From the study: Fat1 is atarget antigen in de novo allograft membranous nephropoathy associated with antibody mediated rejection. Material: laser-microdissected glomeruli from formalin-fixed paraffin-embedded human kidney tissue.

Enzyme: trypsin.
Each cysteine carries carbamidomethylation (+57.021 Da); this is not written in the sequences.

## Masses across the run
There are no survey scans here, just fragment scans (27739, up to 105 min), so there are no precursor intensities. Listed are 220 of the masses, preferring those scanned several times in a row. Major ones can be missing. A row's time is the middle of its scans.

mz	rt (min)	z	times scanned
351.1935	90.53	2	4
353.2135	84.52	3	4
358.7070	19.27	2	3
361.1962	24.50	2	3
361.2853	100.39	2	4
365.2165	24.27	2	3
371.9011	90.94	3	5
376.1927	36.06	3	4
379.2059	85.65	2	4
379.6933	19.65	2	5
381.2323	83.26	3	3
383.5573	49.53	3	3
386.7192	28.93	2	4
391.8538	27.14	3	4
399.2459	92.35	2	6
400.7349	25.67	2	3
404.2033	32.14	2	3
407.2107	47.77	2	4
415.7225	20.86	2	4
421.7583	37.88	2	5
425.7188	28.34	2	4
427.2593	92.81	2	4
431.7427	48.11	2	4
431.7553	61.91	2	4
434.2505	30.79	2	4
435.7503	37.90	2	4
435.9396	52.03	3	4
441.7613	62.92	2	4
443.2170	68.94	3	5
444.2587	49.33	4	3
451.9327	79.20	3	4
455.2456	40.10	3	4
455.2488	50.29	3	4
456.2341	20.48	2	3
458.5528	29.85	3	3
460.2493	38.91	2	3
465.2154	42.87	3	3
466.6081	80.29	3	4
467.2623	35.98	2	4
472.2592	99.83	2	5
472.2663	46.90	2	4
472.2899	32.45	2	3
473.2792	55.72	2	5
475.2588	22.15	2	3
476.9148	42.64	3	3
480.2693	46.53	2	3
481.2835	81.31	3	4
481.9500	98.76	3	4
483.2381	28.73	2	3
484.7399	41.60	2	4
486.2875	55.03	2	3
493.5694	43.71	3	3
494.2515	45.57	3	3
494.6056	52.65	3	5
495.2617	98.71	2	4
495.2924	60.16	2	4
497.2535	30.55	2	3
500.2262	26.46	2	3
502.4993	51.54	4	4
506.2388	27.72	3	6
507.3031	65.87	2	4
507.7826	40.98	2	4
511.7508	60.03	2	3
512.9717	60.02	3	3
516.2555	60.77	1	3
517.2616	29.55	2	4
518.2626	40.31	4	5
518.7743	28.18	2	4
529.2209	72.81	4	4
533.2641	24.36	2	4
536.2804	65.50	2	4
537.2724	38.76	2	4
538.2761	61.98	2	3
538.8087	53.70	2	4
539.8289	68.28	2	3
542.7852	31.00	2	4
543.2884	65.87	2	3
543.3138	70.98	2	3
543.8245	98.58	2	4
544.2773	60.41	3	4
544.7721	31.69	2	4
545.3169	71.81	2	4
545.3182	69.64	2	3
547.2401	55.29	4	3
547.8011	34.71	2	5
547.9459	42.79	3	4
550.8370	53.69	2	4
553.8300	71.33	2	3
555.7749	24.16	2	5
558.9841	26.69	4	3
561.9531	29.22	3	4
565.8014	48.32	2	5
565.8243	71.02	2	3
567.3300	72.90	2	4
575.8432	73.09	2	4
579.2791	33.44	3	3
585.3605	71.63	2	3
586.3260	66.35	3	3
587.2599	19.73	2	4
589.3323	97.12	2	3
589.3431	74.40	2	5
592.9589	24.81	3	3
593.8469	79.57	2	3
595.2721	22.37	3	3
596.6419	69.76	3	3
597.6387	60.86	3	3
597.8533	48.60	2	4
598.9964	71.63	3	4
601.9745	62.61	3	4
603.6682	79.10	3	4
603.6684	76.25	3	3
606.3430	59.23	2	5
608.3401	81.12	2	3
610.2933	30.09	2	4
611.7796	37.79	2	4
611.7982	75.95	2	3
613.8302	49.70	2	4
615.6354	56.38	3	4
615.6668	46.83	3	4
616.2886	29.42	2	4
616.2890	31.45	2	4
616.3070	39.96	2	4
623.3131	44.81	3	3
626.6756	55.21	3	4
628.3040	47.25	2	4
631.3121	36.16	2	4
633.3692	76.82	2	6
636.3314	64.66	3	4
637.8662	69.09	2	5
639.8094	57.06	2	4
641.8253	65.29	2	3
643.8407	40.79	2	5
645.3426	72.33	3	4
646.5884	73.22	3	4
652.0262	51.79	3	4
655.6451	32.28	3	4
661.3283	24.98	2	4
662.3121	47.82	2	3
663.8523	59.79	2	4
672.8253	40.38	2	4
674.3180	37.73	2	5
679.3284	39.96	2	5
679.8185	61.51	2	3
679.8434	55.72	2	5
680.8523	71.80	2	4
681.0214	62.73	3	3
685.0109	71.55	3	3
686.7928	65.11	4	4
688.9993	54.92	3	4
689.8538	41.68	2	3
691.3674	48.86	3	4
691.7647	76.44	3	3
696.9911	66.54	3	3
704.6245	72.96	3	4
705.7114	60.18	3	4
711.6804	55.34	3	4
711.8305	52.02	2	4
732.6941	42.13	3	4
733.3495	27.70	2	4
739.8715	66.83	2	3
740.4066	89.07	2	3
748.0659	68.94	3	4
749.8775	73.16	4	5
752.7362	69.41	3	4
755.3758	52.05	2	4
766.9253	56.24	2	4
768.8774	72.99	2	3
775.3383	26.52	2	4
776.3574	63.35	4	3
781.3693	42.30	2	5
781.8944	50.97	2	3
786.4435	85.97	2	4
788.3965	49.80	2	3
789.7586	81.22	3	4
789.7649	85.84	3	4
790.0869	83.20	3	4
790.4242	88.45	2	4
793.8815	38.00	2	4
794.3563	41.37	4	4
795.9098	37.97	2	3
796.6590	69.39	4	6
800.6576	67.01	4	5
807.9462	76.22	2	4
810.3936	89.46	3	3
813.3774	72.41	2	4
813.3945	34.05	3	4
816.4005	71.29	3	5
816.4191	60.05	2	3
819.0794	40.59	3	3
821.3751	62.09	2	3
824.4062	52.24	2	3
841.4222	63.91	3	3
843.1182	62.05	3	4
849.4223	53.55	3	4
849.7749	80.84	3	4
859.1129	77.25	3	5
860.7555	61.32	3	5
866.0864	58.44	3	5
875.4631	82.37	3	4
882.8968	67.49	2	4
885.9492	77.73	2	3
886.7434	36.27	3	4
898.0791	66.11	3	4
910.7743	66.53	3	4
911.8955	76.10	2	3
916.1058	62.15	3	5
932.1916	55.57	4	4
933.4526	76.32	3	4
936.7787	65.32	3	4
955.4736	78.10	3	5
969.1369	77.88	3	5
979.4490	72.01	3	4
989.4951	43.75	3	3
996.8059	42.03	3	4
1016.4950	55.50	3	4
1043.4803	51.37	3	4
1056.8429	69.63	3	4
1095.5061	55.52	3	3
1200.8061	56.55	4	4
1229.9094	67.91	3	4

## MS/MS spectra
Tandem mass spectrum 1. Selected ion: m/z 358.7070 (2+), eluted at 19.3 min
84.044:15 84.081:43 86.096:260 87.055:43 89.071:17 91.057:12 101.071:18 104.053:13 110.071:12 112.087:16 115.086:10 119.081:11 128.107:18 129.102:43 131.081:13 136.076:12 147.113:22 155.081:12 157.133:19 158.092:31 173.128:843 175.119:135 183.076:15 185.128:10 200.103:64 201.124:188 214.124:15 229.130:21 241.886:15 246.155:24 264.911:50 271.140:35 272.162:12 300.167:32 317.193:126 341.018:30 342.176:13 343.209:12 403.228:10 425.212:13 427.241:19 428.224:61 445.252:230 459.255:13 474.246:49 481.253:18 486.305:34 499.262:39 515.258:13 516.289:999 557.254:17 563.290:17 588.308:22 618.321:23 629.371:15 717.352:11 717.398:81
Candidates:
- SLAQAAR: high
From: Talin-1 (TLN1, Q9Y490)
Identified fragments:
ion	m/z
y(1)	175.119
y(2)	246.155
y(3)	317.193
y(4)	445.252
y(5)	516.289
y(6)	629.371
b(2)	201.124
b(3)	272.162
y(1)-NH3	158.092
y(2)-NH3	229.130
y(3)-NH3	300.167
y(4)-H2O	427.241
y(4)-NH3	428.224
y(5)-NH3	499.262
a(2)	173.128
internal LA-CO	157.133
internal LA	185.128
internal AQ	200.103
internal AQA	271.140
internal AQAA	342.176
imm. Q-NH3	84.044
imm. L/I	86.096
imm. Q	101.071
imm. R-NH3	112.087

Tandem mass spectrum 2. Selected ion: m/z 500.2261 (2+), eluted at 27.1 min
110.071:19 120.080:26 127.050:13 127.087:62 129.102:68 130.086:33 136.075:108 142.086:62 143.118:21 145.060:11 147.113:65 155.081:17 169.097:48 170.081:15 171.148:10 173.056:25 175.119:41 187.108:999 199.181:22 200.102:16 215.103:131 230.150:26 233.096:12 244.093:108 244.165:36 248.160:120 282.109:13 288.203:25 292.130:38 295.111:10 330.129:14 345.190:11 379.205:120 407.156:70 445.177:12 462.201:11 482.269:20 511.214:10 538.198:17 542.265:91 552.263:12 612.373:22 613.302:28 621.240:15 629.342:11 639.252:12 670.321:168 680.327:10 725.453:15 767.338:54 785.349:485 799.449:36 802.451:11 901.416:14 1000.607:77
Candidates:
- DVDGAYMTK: high
From: Keratin, type II cytoskeletal 1 (KRT1, P04264) (or a close relative), a common contaminant
Identified fragments:
ion	m/z
y(1)	147.113
y(2)	248.160
y(4)	542.265
y(5)	613.302
y(6)	670.321
y(7)	785.349
b(2)	215.103
b(3)	330.129
y(1)-H2O	129.102
y(1)-NH3	130.086
y(2)-H2O	230.150
y(7)-H2O	767.338
a(2)	187.108
internal DG-CO	145.060
internal DG	173.056
internal MT	233.096
internal DGA	244.093
internal GAY	292.130
internal YM	295.111
internal DGAY	407.156
imm. Y	136.075

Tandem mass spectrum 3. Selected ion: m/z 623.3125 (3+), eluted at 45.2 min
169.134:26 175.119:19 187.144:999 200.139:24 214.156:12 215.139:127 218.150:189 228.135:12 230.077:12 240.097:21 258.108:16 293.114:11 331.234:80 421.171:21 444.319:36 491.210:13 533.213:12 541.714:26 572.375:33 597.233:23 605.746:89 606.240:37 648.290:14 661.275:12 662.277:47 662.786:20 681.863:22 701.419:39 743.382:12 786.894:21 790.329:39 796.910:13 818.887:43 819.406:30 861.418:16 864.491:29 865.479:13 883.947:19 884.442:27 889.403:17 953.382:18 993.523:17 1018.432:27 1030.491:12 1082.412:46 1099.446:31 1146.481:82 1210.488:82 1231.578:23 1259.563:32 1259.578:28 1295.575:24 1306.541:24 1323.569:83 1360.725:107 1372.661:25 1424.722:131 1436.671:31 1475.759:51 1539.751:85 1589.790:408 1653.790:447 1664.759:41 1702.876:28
Candidates:
- TLNDM(ox)RQEYEQLIAK: high
From: Keratin, type I cytoskeletal 9 (KRT9, P35527) (or a close relative), a common contaminant
Identified fragments:
ion	m/z
y(2)	218.150
y(3)	331.234
y(4)	444.319
y(5)	572.375
y(6)	701.419
y(7)	864.491
y(8)	993.523
y(11)	1424.722
y(12)	1539.751
y(13)	1653.790
y(14)++	883.947
b(2)	215.139
b(14)++	861.418
y(2)-H2O	200.139
y(11)-CH4SO	1360.725
y(12)-CH4SO	1475.759
y(13)-CH4SO	1589.790
y(13)-NH3++	818.887
y(14)-CH4SO	1702.876
a(2)	187.144
internal LN	228.135
internal ND	230.077
internal QE-H2O	240.097
internal QE	258.108
internal EY	293.114
internal QEY	421.171
internal NDM(ox)R	533.213
y(14)++ iso1	884.442

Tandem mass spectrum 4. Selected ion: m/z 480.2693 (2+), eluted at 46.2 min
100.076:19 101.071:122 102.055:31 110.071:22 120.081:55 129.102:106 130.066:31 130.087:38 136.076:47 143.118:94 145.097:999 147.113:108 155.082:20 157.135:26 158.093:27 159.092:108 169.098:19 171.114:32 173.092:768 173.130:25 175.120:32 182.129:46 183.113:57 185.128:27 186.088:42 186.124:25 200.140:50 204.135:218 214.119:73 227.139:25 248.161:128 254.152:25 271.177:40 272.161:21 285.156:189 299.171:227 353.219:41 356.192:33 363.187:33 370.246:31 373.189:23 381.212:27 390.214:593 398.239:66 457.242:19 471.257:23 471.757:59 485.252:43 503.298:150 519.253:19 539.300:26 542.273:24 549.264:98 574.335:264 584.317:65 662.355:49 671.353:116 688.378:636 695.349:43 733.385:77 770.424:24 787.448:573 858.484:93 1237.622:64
Candidates:
- TAVNALWGK: high
From: Hemoglobin subunit delta (HBD, P02042) (or a close relative)
Identified fragments:
ion	m/z
y(1)	147.113
y(2)	204.135
y(3)	390.214
y(4)	503.298
y(5)	574.335
y(6)	688.378
y(7)	787.448
y(8)	858.484
b(2)	173.092
b(3)	272.161
b(5)	457.242
y(1)-H2O	129.102
y(1)-NH3	130.087
y(2)-H2O	186.124
y(3)-NH3	373.189
y(6)-NH3	671.353
y(7)-NH3	770.424
b(2)-H2O	155.082
b(3)-H2O	254.152
a(2)	145.097
parent-NH3++	471.757
internal AV-CO	143.118
internal AL-CO	157.135
internal NA-CO	158.093
internal AV	171.114
internal AL	185.128
internal NA	186.088
internal VN	214.119
internal AVN	285.156
internal AVNA	356.192
internal VNAL	398.239
internal NALW	485.252
imm. W	159.092
Likely interfering peptide: QVALWDTK [z=2] - y(2) 248.161, b(3) 299.171, y(3) 363.187, y(4) 549.264, y(5) 662.355, y(6) 733.385

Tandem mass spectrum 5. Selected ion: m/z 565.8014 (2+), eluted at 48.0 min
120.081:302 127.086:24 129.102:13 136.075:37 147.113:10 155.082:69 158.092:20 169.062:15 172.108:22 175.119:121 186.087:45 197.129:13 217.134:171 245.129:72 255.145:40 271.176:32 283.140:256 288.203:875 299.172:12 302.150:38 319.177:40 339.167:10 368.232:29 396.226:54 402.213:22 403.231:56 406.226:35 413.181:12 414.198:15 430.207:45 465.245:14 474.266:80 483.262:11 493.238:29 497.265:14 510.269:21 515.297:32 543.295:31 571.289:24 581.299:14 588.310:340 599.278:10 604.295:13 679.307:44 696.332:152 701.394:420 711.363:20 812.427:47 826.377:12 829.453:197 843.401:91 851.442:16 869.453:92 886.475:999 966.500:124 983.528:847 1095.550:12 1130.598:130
Candidates:
- FPGQLNADLR: high
From: Tubulin beta chain (TUBB, P07437) (or a close relative)
Identified fragments:
ion	m/z
y(1)	175.119
y(2)	288.203
y(3)	403.231
y(4)	474.266
y(5)	588.310
y(6)	701.394
y(7)	829.453
y(8)	886.475
y(9)	983.528
b(2)	245.129
b(3)	302.150
b(4)	430.207
b(5)	543.295
b(8)	843.401
y(1)-NH3	158.092
y(2)-NH3	271.176
y(5)-NH3	571.289
y(7)-NH3	812.427
y(7)-H2O++	406.226
y(8)-NH3	869.453
y(9)-NH3	966.500
y(9)-H2O++	483.262
b(4)-NH3	413.181
b(8)-NH3	826.377
a(2)	217.134
a(4)	402.213
a(5)	515.297
parent	1130.598
internal PG-CO	127.086
internal PG	155.082
internal GQ	186.087
internal PGQ	283.140
internal GQL	299.172
internal PGQL	396.226
internal LNAD	414.198
internal PGQLN	510.269
imm. F	120.081

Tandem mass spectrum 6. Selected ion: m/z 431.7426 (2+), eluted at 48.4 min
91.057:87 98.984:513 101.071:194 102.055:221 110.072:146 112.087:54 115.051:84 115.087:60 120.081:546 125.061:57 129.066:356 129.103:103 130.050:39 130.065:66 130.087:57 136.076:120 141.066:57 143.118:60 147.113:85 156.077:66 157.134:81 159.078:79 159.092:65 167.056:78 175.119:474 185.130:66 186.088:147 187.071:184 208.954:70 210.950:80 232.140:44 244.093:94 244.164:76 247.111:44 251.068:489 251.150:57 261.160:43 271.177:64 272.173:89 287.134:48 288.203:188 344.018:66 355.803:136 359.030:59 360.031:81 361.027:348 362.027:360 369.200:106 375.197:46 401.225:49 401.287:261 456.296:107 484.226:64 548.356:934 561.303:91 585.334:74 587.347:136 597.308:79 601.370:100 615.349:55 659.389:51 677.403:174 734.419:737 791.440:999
Candidates:
- AGGEFLLR: high
From: N-acylglucosamine 2-epimerase (RENBP, P51606)
Identified fragments:
ion	m/z
y(1)	175.119
y(2)	288.203
y(3)	401.287
y(4)	548.356
y(5)	677.403
y(6)	734.419
y(7)	791.440
b(2)	129.066
b(3)	186.088
y(2)-NH3	271.177
y(5)-H2O	659.389
a(2)	101.071
internal GG	115.051
internal GE-CO	159.078
internal GE	187.071
internal GGE	244.093
internal FL	261.160
imm. E	102.055
imm. R-NH3	112.087
imm. F	120.081

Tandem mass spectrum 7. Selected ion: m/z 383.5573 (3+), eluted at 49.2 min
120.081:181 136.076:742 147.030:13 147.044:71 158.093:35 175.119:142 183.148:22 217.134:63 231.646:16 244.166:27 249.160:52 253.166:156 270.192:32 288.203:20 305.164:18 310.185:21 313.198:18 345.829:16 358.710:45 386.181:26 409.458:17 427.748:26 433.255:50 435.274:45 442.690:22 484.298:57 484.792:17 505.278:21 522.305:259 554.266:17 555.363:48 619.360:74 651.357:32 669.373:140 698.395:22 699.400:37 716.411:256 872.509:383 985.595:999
Candidates:
- YLRPPSFLR: high
From: Alpha-crystallin B chain (CRYAB, P02511)
Identified fragments:
ion	m/z
y(1)	175.119
y(2)	288.203
y(3)	435.274
y(4)	522.305
y(5)	619.360
y(5)++	310.185
y(6)	716.411
y(6)++	358.710
y(7)	872.509
y(8)	985.595
b(3)	433.255
b(3)++	217.134
y(1)-NH3	158.093
y(2)-H2O	270.192
y(4)-NH3	505.278
y(6)-H2O	698.395
y(7)-H2O++	427.748
y(8)-H2O++	484.298
y(8)-NH3++	484.792
a(2)	249.160
imm. F	120.081
imm. Y	136.076

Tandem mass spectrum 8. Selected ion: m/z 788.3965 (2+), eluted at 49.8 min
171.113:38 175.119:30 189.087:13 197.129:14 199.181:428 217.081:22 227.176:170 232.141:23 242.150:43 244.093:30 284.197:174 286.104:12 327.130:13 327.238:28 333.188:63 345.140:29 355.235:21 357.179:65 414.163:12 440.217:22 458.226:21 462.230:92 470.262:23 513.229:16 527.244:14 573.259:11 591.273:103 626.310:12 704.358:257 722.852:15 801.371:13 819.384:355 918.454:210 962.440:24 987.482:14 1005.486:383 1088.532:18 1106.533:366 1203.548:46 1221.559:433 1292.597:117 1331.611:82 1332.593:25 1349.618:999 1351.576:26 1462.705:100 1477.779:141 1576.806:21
Candidates:
- ILGADTSVDLEETGR: high
From: ATP synthase F(1) complex subunit alpha, mitochondrial (ATP5F1A, P25705)
Identified fragments:
ion	m/z
y(1)	175.119
y(2)	232.141
y(3)	333.188
y(4)	462.230
y(5)	591.273
y(6)	704.358
y(7)	819.384
y(8)	918.454
y(9)	1005.486
y(10)	1106.533
y(11)	1221.559
y(12)	1292.597
y(13)	1349.618
y(14)	1462.705
b(2)	227.176
b(3)	284.197
b(4)	355.235
b(5)	470.262
y(5)-H2O	573.259
y(7)-H2O	801.371
y(9)-H2O	987.482
y(10)-H2O	1088.532
y(11)-H2O	1203.548
y(13)-H2O	1331.611
y(13)-NH3	1332.593
y(14)-H2O++	722.852
a(2)	199.181
a(4)	327.238
internal LG	171.113
internal TS	189.087
internal DT	217.081
internal LGA	242.150
internal GAD	244.093
internal GADT	345.140
internal LGAD	357.179

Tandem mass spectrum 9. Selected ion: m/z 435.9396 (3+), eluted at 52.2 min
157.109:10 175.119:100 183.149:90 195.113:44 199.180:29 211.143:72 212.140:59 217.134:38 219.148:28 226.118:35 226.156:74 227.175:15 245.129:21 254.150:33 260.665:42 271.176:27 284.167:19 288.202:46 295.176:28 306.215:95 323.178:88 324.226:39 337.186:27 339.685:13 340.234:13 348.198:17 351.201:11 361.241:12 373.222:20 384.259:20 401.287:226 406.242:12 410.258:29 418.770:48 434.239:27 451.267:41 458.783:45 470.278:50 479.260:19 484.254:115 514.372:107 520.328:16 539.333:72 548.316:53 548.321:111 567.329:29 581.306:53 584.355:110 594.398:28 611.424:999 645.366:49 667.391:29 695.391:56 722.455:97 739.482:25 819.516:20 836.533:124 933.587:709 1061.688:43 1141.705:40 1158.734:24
Candidates:
- FPKPPQPIILR: high
From: Laminin subunit alpha-5 (LAMA5, O15230)
Identified fragments:
ion	m/z
y(1)	175.119
y(2)	288.202
y(3)	401.287
y(4)	514.372
y(5)	611.424
y(5)++	306.215
y(6)	739.482
y(7)	836.533
y(7)++	418.770
y(8)	933.587
y(9)	1061.688
y(10)	1158.734
b(2)	245.129
b(3)	373.222
b(4)	470.278
b(5)	567.329
b(5)++	284.167
b(6)	695.391
b(6)++	348.198
y(1)-H2O	157.109
y(2)-NH3	271.176
y(3)-NH3	384.259
y(5)-NH3	594.398
y(6)-NH3	722.455
y(7)-NH3	819.516
y(7)-NH3++	410.258
y(8)-NH3++	458.783
y(10)-NH3	1141.705
b(6)-NH3++	339.685
a(2)	217.134
a(5)	539.333
a(6)	667.391
internal PI-CO	183.149
internal PP	195.113
internal II-CO	199.180
internal PI	211.143
internal PQ	226.118
internal PK	226.156
internal II	227.175
internal PII	324.226
internal KPPQ	451.267
internal PKPPQ	548.321

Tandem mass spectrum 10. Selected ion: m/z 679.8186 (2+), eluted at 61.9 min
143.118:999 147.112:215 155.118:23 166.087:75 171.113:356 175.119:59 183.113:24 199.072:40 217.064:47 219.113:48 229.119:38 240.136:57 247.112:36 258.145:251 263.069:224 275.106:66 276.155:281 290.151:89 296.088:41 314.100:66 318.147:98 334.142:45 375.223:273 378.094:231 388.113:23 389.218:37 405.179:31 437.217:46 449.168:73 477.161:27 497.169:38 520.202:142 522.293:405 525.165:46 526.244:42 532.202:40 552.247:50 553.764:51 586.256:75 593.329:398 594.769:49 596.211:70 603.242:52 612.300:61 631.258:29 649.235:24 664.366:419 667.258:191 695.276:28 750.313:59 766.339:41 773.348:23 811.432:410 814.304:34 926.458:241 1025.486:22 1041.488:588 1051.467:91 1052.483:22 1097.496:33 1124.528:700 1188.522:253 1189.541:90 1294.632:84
Candidates:
- AVM(ox)DDFAAFVEK: high
From: Albumin (ALB, P02768)
Identified fragments:
ion	m/z
y(1)	147.112
y(2)	276.155
y(3)	375.223
y(4)	522.293
y(5)	593.329
y(6)	664.366
y(7)	811.432
y(8)	926.458
y(9)	1041.488
y(10)	1188.522
y(10)++	594.769
b(2)	171.113
b(3)	318.147
b(6)	695.276
y(2)-H2O	258.145
y(10)-CH4SO	1124.528
y(10)-NH3++	586.256
b(8)-CH4SO	773.348
a(2)	143.118
a(3)	290.151
internal FA	219.113
internal VE	229.119
internal VM(ox)	247.112
internal M(ox)D	263.069
internal DFA	334.142
internal M(ox)DD	378.094
internal AAFV	389.218
internal DFAA	405.179
internal FAAF	437.217
internal DDFA	449.168
internal VM(ox)DD	477.161
internal M(ox)DDF	525.165

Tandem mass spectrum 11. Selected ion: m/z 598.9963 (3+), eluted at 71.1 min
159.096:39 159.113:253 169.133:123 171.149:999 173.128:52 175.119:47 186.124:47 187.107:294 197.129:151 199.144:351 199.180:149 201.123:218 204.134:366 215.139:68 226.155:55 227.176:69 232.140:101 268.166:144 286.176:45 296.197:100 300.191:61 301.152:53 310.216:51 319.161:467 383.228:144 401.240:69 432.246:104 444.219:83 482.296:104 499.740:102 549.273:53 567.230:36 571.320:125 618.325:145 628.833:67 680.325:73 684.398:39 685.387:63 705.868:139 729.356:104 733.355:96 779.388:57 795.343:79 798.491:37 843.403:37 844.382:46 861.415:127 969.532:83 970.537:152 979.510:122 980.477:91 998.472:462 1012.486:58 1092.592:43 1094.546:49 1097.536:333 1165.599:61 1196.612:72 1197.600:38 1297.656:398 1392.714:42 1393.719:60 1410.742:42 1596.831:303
Candidates:
- VVSVLTVVHQDWLN(deam)GK: high
From: Immunoglobulin heavy constant gamma 2 (IGHG2, P01859)
Identified fragments:
ion	m/z
y(2)	204.134
y(3)	319.161
y(4)	432.246
y(5)	618.325
y(6)	733.355
y(7)	861.415
y(8)	998.472
y(8)++	499.740
y(9)	1097.536
y(9)++	549.273
y(10)	1196.612
y(11)	1297.656
y(12)	1410.742
y(12)++	705.868
y(14)	1596.831
b(2)	199.144
b(3)	286.176
y(2)-H2O	186.124
y(2)-NH3	187.107
y(5)-NH3++	301.152
y(7)-H2O	843.403
y(7)-NH3	844.382
y(12)-H2O	1392.714
y(12)-NH3	1393.719
b(3)-H2O	268.166
a(2)	171.149
internal TV-CO	173.128
internal LT-H2O	197.129
internal TV	201.123
internal LT	215.139
internal SVL	300.191
internal SVLT	401.240
internal HQDW	567.230

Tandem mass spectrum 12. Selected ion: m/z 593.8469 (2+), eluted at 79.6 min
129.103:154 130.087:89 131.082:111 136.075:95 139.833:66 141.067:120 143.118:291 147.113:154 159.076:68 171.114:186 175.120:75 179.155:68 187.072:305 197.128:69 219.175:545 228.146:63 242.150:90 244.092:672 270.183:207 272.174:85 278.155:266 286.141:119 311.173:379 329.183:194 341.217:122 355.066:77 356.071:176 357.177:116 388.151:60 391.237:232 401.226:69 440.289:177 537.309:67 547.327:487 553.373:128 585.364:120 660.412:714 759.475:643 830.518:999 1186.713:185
Candidates:
- ADGLAVIGVLMK: high
From: Carbonic anhydrase 1 (CA1, P00915)
Identified fragments:
ion	m/z
y(1)	147.113
y(2)	278.155
y(3)	391.237
y(5)	547.327
y(6)	660.412
y(7)	759.475
y(8)	830.518
b(2)	187.072
b(3)	244.092
b(4)	357.177
y(1)-H2O	129.103
y(1)-NH3	130.087
a(2)	159.076
a(4)	329.183
internal GL-CO	143.118
internal GL	171.114
internal GLA	242.150
internal VIG	270.183
internal DGL	286.141
internal GLAV	341.217

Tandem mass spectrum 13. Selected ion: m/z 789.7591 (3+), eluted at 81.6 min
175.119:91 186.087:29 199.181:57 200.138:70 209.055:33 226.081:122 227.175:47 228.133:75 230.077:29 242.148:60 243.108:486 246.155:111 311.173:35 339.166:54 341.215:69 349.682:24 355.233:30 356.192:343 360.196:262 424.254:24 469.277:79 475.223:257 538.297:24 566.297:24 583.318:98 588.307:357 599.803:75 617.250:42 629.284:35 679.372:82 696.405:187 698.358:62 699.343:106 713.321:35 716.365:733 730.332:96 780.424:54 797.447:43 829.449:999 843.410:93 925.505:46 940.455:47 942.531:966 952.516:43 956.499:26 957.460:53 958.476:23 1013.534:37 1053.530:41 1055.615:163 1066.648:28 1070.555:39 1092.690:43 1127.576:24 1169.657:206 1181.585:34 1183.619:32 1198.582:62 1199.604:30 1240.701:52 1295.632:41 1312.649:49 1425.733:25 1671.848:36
Candidates:
- NQILNLTTDNANILLQIDNAR: high
From: Keratin, type I cytoskeletal 10 (KRT10, P13645) (or a close relative), a common contaminant
Identified fragments:
ion	m/z
y(1)	175.119
y(2)	246.155
y(3)	360.196
y(4)	475.223
y(5)	588.307
y(6)	716.365
y(7)	829.449
y(8)	942.531
y(9)	1055.615
y(10)	1169.657
y(11)	1240.701
y(15)	1671.848
b(2)	243.108
b(3)	356.192
b(4)	469.277
b(5)	583.318
b(6)	696.405
b(7)	797.447
b(9)	1013.534
b(10)	1127.576
b(12)	1312.649
b(13)	1425.733
y(6)-H2O	698.358
y(6)-NH3	699.343
y(6)-H2O++	349.682
y(8)-NH3	925.505
b(2)-NH3	226.081
b(3)-NH3	339.166
b(5)-NH3	566.297
b(6)-NH3	679.372
b(7)-NH3	780.424
b(11)-NH3	1181.585
b(12)-NH3	1295.632
internal NA	186.087
internal IL-CO	199.181
internal LN-CO	200.138
internal IL	227.175
internal LN	228.133
internal DN	230.077
internal QI	242.148
internal ILN	341.215
internal QIL	355.233

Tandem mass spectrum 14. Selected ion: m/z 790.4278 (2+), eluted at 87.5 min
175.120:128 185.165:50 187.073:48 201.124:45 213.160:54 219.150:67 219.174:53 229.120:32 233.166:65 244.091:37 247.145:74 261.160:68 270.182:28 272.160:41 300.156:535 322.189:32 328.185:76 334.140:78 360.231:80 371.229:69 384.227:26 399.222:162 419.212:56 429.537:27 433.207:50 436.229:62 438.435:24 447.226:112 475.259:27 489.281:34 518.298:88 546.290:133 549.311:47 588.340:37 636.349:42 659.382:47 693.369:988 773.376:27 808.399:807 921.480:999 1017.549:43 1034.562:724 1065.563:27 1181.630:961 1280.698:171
Candidates:
- ADIVFLLDGSINFR: high
From: Collagen alpha-3(VI) chain (COL6A3, P12111)
Identified fragments:
ion	m/z
y(1)	175.120
y(2)	322.189
y(3)	436.229
y(4)	549.311
y(5)	636.349
y(6)	693.369
y(7)	808.399
y(8)	921.480
y(9)	1034.562
y(10)	1181.630
y(11)	1280.698
b(2)	187.073
b(3)	300.156
b(4)	399.222
b(5)	546.290
b(6)	659.382
y(9)-NH3	1017.549
a(3)	272.160
a(4)	371.229
a(5)	518.298
internal IV-CO	185.165
internal SI	201.124
internal IV	213.160
internal VF-CO	219.150
internal DI	229.120
internal FL-CO	233.166
internal VF	247.145
internal FL	261.160
internal DIV	328.185
internal IVF	360.231
internal DIVF	475.259

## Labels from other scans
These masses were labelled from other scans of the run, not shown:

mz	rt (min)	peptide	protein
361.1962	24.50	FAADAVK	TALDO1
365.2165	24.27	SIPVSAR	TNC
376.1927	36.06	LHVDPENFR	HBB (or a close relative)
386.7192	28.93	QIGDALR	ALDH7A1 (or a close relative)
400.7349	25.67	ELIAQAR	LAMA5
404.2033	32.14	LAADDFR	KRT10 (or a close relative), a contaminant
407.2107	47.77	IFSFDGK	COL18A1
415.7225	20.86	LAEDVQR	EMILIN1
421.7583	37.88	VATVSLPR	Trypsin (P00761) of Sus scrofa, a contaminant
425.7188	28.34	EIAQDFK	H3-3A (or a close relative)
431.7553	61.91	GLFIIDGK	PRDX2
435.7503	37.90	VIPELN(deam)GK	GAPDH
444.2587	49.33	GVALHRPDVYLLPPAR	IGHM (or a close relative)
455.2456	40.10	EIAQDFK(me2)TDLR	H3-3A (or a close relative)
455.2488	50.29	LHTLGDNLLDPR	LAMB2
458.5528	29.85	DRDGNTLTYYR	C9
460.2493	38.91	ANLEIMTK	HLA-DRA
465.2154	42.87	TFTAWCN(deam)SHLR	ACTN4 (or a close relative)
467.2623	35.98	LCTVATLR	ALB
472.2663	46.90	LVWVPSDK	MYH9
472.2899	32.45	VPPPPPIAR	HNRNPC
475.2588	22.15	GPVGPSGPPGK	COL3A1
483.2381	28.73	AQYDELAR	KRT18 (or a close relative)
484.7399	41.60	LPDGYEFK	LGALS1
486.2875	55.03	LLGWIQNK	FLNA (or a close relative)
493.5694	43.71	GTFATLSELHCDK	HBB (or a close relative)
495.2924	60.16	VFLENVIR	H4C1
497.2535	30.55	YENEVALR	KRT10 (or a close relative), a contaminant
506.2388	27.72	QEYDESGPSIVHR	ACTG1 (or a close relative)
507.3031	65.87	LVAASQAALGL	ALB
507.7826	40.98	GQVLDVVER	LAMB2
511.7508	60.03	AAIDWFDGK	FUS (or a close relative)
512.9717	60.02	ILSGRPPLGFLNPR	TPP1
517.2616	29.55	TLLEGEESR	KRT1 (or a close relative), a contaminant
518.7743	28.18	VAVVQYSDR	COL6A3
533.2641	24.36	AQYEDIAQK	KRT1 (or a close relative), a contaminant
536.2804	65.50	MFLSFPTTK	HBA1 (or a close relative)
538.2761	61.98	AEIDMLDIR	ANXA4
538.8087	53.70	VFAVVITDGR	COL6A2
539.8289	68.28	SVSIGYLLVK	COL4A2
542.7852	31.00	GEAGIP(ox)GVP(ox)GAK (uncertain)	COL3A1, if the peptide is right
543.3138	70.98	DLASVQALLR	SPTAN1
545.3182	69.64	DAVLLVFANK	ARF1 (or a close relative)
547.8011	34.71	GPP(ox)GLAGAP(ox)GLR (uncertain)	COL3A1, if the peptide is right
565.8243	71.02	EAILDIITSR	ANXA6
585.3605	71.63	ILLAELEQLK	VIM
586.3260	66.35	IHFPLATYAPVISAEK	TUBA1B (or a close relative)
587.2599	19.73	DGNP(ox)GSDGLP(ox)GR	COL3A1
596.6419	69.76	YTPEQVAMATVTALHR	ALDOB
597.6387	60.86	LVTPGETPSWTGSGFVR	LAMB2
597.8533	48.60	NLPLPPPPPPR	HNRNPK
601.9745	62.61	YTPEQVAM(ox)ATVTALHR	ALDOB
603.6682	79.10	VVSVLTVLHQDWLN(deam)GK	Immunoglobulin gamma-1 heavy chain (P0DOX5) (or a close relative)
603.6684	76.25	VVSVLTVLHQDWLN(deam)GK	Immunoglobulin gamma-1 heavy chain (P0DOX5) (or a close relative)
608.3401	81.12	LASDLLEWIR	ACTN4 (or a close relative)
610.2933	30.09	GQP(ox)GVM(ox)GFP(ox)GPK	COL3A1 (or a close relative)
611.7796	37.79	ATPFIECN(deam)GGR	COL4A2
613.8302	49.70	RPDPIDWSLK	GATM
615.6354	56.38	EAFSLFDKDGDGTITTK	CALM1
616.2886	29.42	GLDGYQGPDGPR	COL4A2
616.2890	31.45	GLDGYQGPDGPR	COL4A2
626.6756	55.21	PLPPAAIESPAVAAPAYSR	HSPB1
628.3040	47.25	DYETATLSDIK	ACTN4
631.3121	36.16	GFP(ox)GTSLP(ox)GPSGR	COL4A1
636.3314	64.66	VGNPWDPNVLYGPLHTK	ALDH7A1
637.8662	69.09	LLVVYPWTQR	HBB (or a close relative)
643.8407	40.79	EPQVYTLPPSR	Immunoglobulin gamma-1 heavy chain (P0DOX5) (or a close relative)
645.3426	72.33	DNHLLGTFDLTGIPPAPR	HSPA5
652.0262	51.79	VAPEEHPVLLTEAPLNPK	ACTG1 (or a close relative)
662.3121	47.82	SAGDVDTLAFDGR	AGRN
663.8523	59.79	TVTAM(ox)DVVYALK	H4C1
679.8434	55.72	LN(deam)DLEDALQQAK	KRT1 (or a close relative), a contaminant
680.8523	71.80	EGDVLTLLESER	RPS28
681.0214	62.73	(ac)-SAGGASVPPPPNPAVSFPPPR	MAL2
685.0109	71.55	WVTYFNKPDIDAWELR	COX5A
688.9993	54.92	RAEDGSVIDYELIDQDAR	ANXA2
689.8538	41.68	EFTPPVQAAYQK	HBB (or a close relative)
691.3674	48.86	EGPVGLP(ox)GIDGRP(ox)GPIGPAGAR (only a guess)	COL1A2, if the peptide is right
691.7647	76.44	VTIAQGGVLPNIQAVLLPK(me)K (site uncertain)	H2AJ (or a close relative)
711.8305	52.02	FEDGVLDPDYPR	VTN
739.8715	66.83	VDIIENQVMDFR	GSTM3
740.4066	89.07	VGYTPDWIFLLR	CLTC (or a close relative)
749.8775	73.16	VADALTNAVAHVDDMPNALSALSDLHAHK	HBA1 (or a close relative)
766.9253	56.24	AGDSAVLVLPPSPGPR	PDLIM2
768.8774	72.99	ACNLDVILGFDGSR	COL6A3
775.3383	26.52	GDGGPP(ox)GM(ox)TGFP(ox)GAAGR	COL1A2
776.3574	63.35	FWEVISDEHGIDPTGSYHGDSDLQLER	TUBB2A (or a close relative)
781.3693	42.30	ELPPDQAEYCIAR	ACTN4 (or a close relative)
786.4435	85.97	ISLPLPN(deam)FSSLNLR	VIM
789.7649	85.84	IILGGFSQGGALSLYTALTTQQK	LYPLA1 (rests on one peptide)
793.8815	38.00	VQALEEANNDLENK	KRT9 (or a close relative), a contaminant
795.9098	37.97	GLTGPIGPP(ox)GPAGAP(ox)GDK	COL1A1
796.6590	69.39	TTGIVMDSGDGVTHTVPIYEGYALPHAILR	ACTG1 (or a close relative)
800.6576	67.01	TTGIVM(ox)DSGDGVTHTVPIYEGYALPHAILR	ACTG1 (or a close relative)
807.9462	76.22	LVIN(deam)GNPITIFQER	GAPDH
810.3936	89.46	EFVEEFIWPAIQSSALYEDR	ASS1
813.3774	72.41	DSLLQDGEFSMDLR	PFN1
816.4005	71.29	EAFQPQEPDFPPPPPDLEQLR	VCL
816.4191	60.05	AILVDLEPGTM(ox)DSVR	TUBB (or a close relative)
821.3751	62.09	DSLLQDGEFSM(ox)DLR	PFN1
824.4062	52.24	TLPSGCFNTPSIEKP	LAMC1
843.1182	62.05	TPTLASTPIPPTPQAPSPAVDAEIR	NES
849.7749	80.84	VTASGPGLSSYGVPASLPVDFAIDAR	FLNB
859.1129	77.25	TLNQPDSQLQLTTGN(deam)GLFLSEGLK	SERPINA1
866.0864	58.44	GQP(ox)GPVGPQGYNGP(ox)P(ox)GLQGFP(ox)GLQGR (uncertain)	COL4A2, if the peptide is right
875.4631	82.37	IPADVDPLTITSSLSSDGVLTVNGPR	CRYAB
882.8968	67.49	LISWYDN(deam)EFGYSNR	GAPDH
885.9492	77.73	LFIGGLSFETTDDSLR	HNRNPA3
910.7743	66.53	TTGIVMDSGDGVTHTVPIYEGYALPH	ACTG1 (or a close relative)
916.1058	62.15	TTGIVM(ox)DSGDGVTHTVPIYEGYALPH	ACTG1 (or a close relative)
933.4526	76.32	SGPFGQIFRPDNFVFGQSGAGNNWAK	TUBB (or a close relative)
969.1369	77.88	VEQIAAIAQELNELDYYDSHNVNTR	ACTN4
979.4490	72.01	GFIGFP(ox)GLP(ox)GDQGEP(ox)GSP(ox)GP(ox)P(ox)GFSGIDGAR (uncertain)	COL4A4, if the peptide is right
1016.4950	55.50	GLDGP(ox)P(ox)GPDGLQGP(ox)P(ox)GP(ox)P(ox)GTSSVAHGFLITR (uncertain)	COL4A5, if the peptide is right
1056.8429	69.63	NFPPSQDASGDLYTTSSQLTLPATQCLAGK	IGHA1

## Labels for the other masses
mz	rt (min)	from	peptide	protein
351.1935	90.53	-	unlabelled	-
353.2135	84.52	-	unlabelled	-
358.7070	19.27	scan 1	SLAQAAR	TLN1
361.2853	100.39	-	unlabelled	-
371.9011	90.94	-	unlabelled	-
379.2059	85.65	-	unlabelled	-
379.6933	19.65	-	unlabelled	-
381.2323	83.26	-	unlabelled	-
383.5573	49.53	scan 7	YLRPPSFLR	CRYAB
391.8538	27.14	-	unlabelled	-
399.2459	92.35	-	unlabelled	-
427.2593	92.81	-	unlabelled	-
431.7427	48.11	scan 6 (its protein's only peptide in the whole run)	AGGEFLLR	RENBP (rests on one peptide)
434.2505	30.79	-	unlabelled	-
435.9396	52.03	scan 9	FPKPPQPIILR	LAMA5
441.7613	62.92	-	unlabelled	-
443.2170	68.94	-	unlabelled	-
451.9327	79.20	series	likely an ethoxylated polymer, in a series with steps of C2H4O	-
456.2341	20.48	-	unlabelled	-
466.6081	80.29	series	likely an ethoxylated polymer, in a series with steps of C2H4O	-
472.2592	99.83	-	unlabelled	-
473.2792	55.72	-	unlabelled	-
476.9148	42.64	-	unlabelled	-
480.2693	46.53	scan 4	TAVNALWGK	HBD (or a close relative)
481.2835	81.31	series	likely an ethoxylated polymer, in a series with steps of C2H4O	-
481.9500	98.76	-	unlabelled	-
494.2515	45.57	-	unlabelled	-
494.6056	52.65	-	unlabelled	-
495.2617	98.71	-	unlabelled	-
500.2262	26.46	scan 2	DVDGAYMTK	KRT1 (or a close relative), a contaminant
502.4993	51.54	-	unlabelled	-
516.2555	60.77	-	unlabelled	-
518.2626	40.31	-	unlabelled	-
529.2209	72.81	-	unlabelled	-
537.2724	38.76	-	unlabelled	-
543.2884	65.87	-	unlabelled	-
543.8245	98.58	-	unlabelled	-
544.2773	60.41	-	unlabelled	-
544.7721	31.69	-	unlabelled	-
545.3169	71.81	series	likely an ethoxylated polymer, in a series with steps of C2H4O	-
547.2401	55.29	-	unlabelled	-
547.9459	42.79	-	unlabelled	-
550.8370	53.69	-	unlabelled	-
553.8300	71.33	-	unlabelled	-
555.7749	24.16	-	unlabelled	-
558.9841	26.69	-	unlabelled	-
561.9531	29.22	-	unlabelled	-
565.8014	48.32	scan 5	FPGQLNADLR	TUBB (or a close relative)
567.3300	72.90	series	likely an ethoxylated polymer, in a series with steps of C2H4O	-
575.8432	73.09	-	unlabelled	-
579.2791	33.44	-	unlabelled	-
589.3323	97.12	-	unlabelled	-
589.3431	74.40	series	likely an ethoxylated polymer, in a series with steps of C2H4O	-
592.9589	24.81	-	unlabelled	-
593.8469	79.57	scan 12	ADGLAVIGVLMK	CA1
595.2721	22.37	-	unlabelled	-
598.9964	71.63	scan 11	VVSVLTVVHQDWLN(deam)GK	IGHG2
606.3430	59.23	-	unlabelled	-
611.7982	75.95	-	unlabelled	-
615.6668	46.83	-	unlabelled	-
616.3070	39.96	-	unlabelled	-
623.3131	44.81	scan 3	TLNDM(ox)RQEYEQLIAK	KRT9 (or a close relative), a contaminant
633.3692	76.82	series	likely an ethoxylated polymer, in a series with steps of C2H4O	-
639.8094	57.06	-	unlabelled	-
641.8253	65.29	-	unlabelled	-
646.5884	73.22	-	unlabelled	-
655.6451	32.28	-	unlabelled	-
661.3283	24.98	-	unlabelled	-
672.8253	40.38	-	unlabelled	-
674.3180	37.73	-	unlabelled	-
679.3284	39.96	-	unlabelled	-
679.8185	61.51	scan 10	AVM(ox)DDFAAFVEK	ALB
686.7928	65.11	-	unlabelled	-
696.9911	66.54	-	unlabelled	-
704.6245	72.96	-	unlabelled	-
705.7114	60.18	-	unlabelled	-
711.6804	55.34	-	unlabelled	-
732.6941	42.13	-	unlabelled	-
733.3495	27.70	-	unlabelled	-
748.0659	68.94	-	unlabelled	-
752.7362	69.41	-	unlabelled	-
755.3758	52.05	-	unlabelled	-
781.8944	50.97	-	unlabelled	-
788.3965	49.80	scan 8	ILGADTSVDLEETGR	ATP5F1A
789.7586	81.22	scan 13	NQILNLTTDNANILLQIDNAR	KRT10 (or a close relative), a contaminant
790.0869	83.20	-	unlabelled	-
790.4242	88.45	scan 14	ADIVFLLDGSINFR	COL6A3
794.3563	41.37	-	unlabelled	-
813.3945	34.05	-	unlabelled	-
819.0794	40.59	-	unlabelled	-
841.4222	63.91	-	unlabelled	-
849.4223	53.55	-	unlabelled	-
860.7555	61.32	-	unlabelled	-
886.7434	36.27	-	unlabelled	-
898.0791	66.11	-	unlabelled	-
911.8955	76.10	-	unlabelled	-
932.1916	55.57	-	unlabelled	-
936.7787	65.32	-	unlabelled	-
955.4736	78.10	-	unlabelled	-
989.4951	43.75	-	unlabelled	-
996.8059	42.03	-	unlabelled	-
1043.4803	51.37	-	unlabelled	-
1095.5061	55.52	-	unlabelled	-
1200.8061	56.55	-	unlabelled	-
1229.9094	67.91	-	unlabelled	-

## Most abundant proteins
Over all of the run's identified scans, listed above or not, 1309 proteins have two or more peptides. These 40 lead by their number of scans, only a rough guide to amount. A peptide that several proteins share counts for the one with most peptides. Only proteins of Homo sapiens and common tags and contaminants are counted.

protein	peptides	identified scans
Actin, cytoplasmic 2 (ACTG1, P63261)	62	266
Alpha-actinin-4 (ACTN4, O43707)	83	236
Collagen alpha-3(VI) chain (COL6A3, P12111)	125	230
Myosin-9 (MYH9, P35579)	125	230
Albumin (ALB, P02768)	87	204
Basement membrane-specific heparan sulfate proteoglycan core protein (HSPG2, P98160)	115	195
Vimentin (VIM, P08670)	55	175
Hemoglobin subunit beta (HBB, P68871)	29	173
Plectin (PLEC, Q15149)	150	162
Keratin, type II cytoskeletal 1 (KRT1, P04264), a common contaminant	54	161
Laminin subunit alpha-5 (LAMA5, O15230)	93	155
Hemoglobin subunit alpha (HBA1, P69905)	35	137
Keratin, type I cytoskeletal 9 (KRT9, P35527), a common contaminant	37	133
Talin-1 (TLN1, Q9Y490)	97	128
Filamin-A (FLNA, P21333)	94	127
Keratin, type I cytoskeletal 10 (KRT10, P13645), a common contaminant	42	121
Laminin subunit beta-2 (LAMB2, P55268)	64	120
Complement C3 (C3, P01024)	65	113
Spectrin alpha chain, non-erythrocytic 1 (SPTAN1, Q13813)	95	106
Spectrin beta chain, non-erythrocytic 1 (SPTBN1, Q01082)	81	95
Keratin, type II cytoskeletal 2 epidermal (KRT2, P35908), a common contaminant	44	93
Clathrin heavy chain 1 (CLTC, Q00610)	66	89
Nestin (NES, P48681)	60	89
Tubulin beta chain (TUBB, P07437)	32	89
Fibronectin (FN1, P02751)	60	84
Vinculin (VCL, P18206)	58	80
Glyceraldehyde-3-phosphate dehydrogenase (GAPDH, P04406)	22	79
Prelamin-A/C (LMNA, P02545)	46	75
Laminin subunit gamma-1 (LAMC1, P11047)	45	74
Tubulin alpha-1B chain (TUBA1B, P68363) (or a close relative)	25	73
Neuroblast differentiation-associated protein AHNAK (AHNAK, Q09666)	63	71
Annexin A2 (ANXA2, P07355)	32	71
Collagen alpha-2(IV) chain (COL4A2, P08572)	29	69
Cytoplasmic dynein 1 heavy chain 1 (DYNC1H1, Q14204)	65	67
Agrin (AGRN, O00468)	47	65
Nidogen-1 (NID1, P14543)	45	65
Histone H4 (H4C1, P62805)	13	65
ATP synthase F(1) complex subunit alpha, mitochondrial (ATP5F1A, P25705)	31	60
Collagen alpha-1(III) chain (COL3A1, P02461)	23	60
Collagen alpha-2(I) chain (COL1A2, P08123)	30	58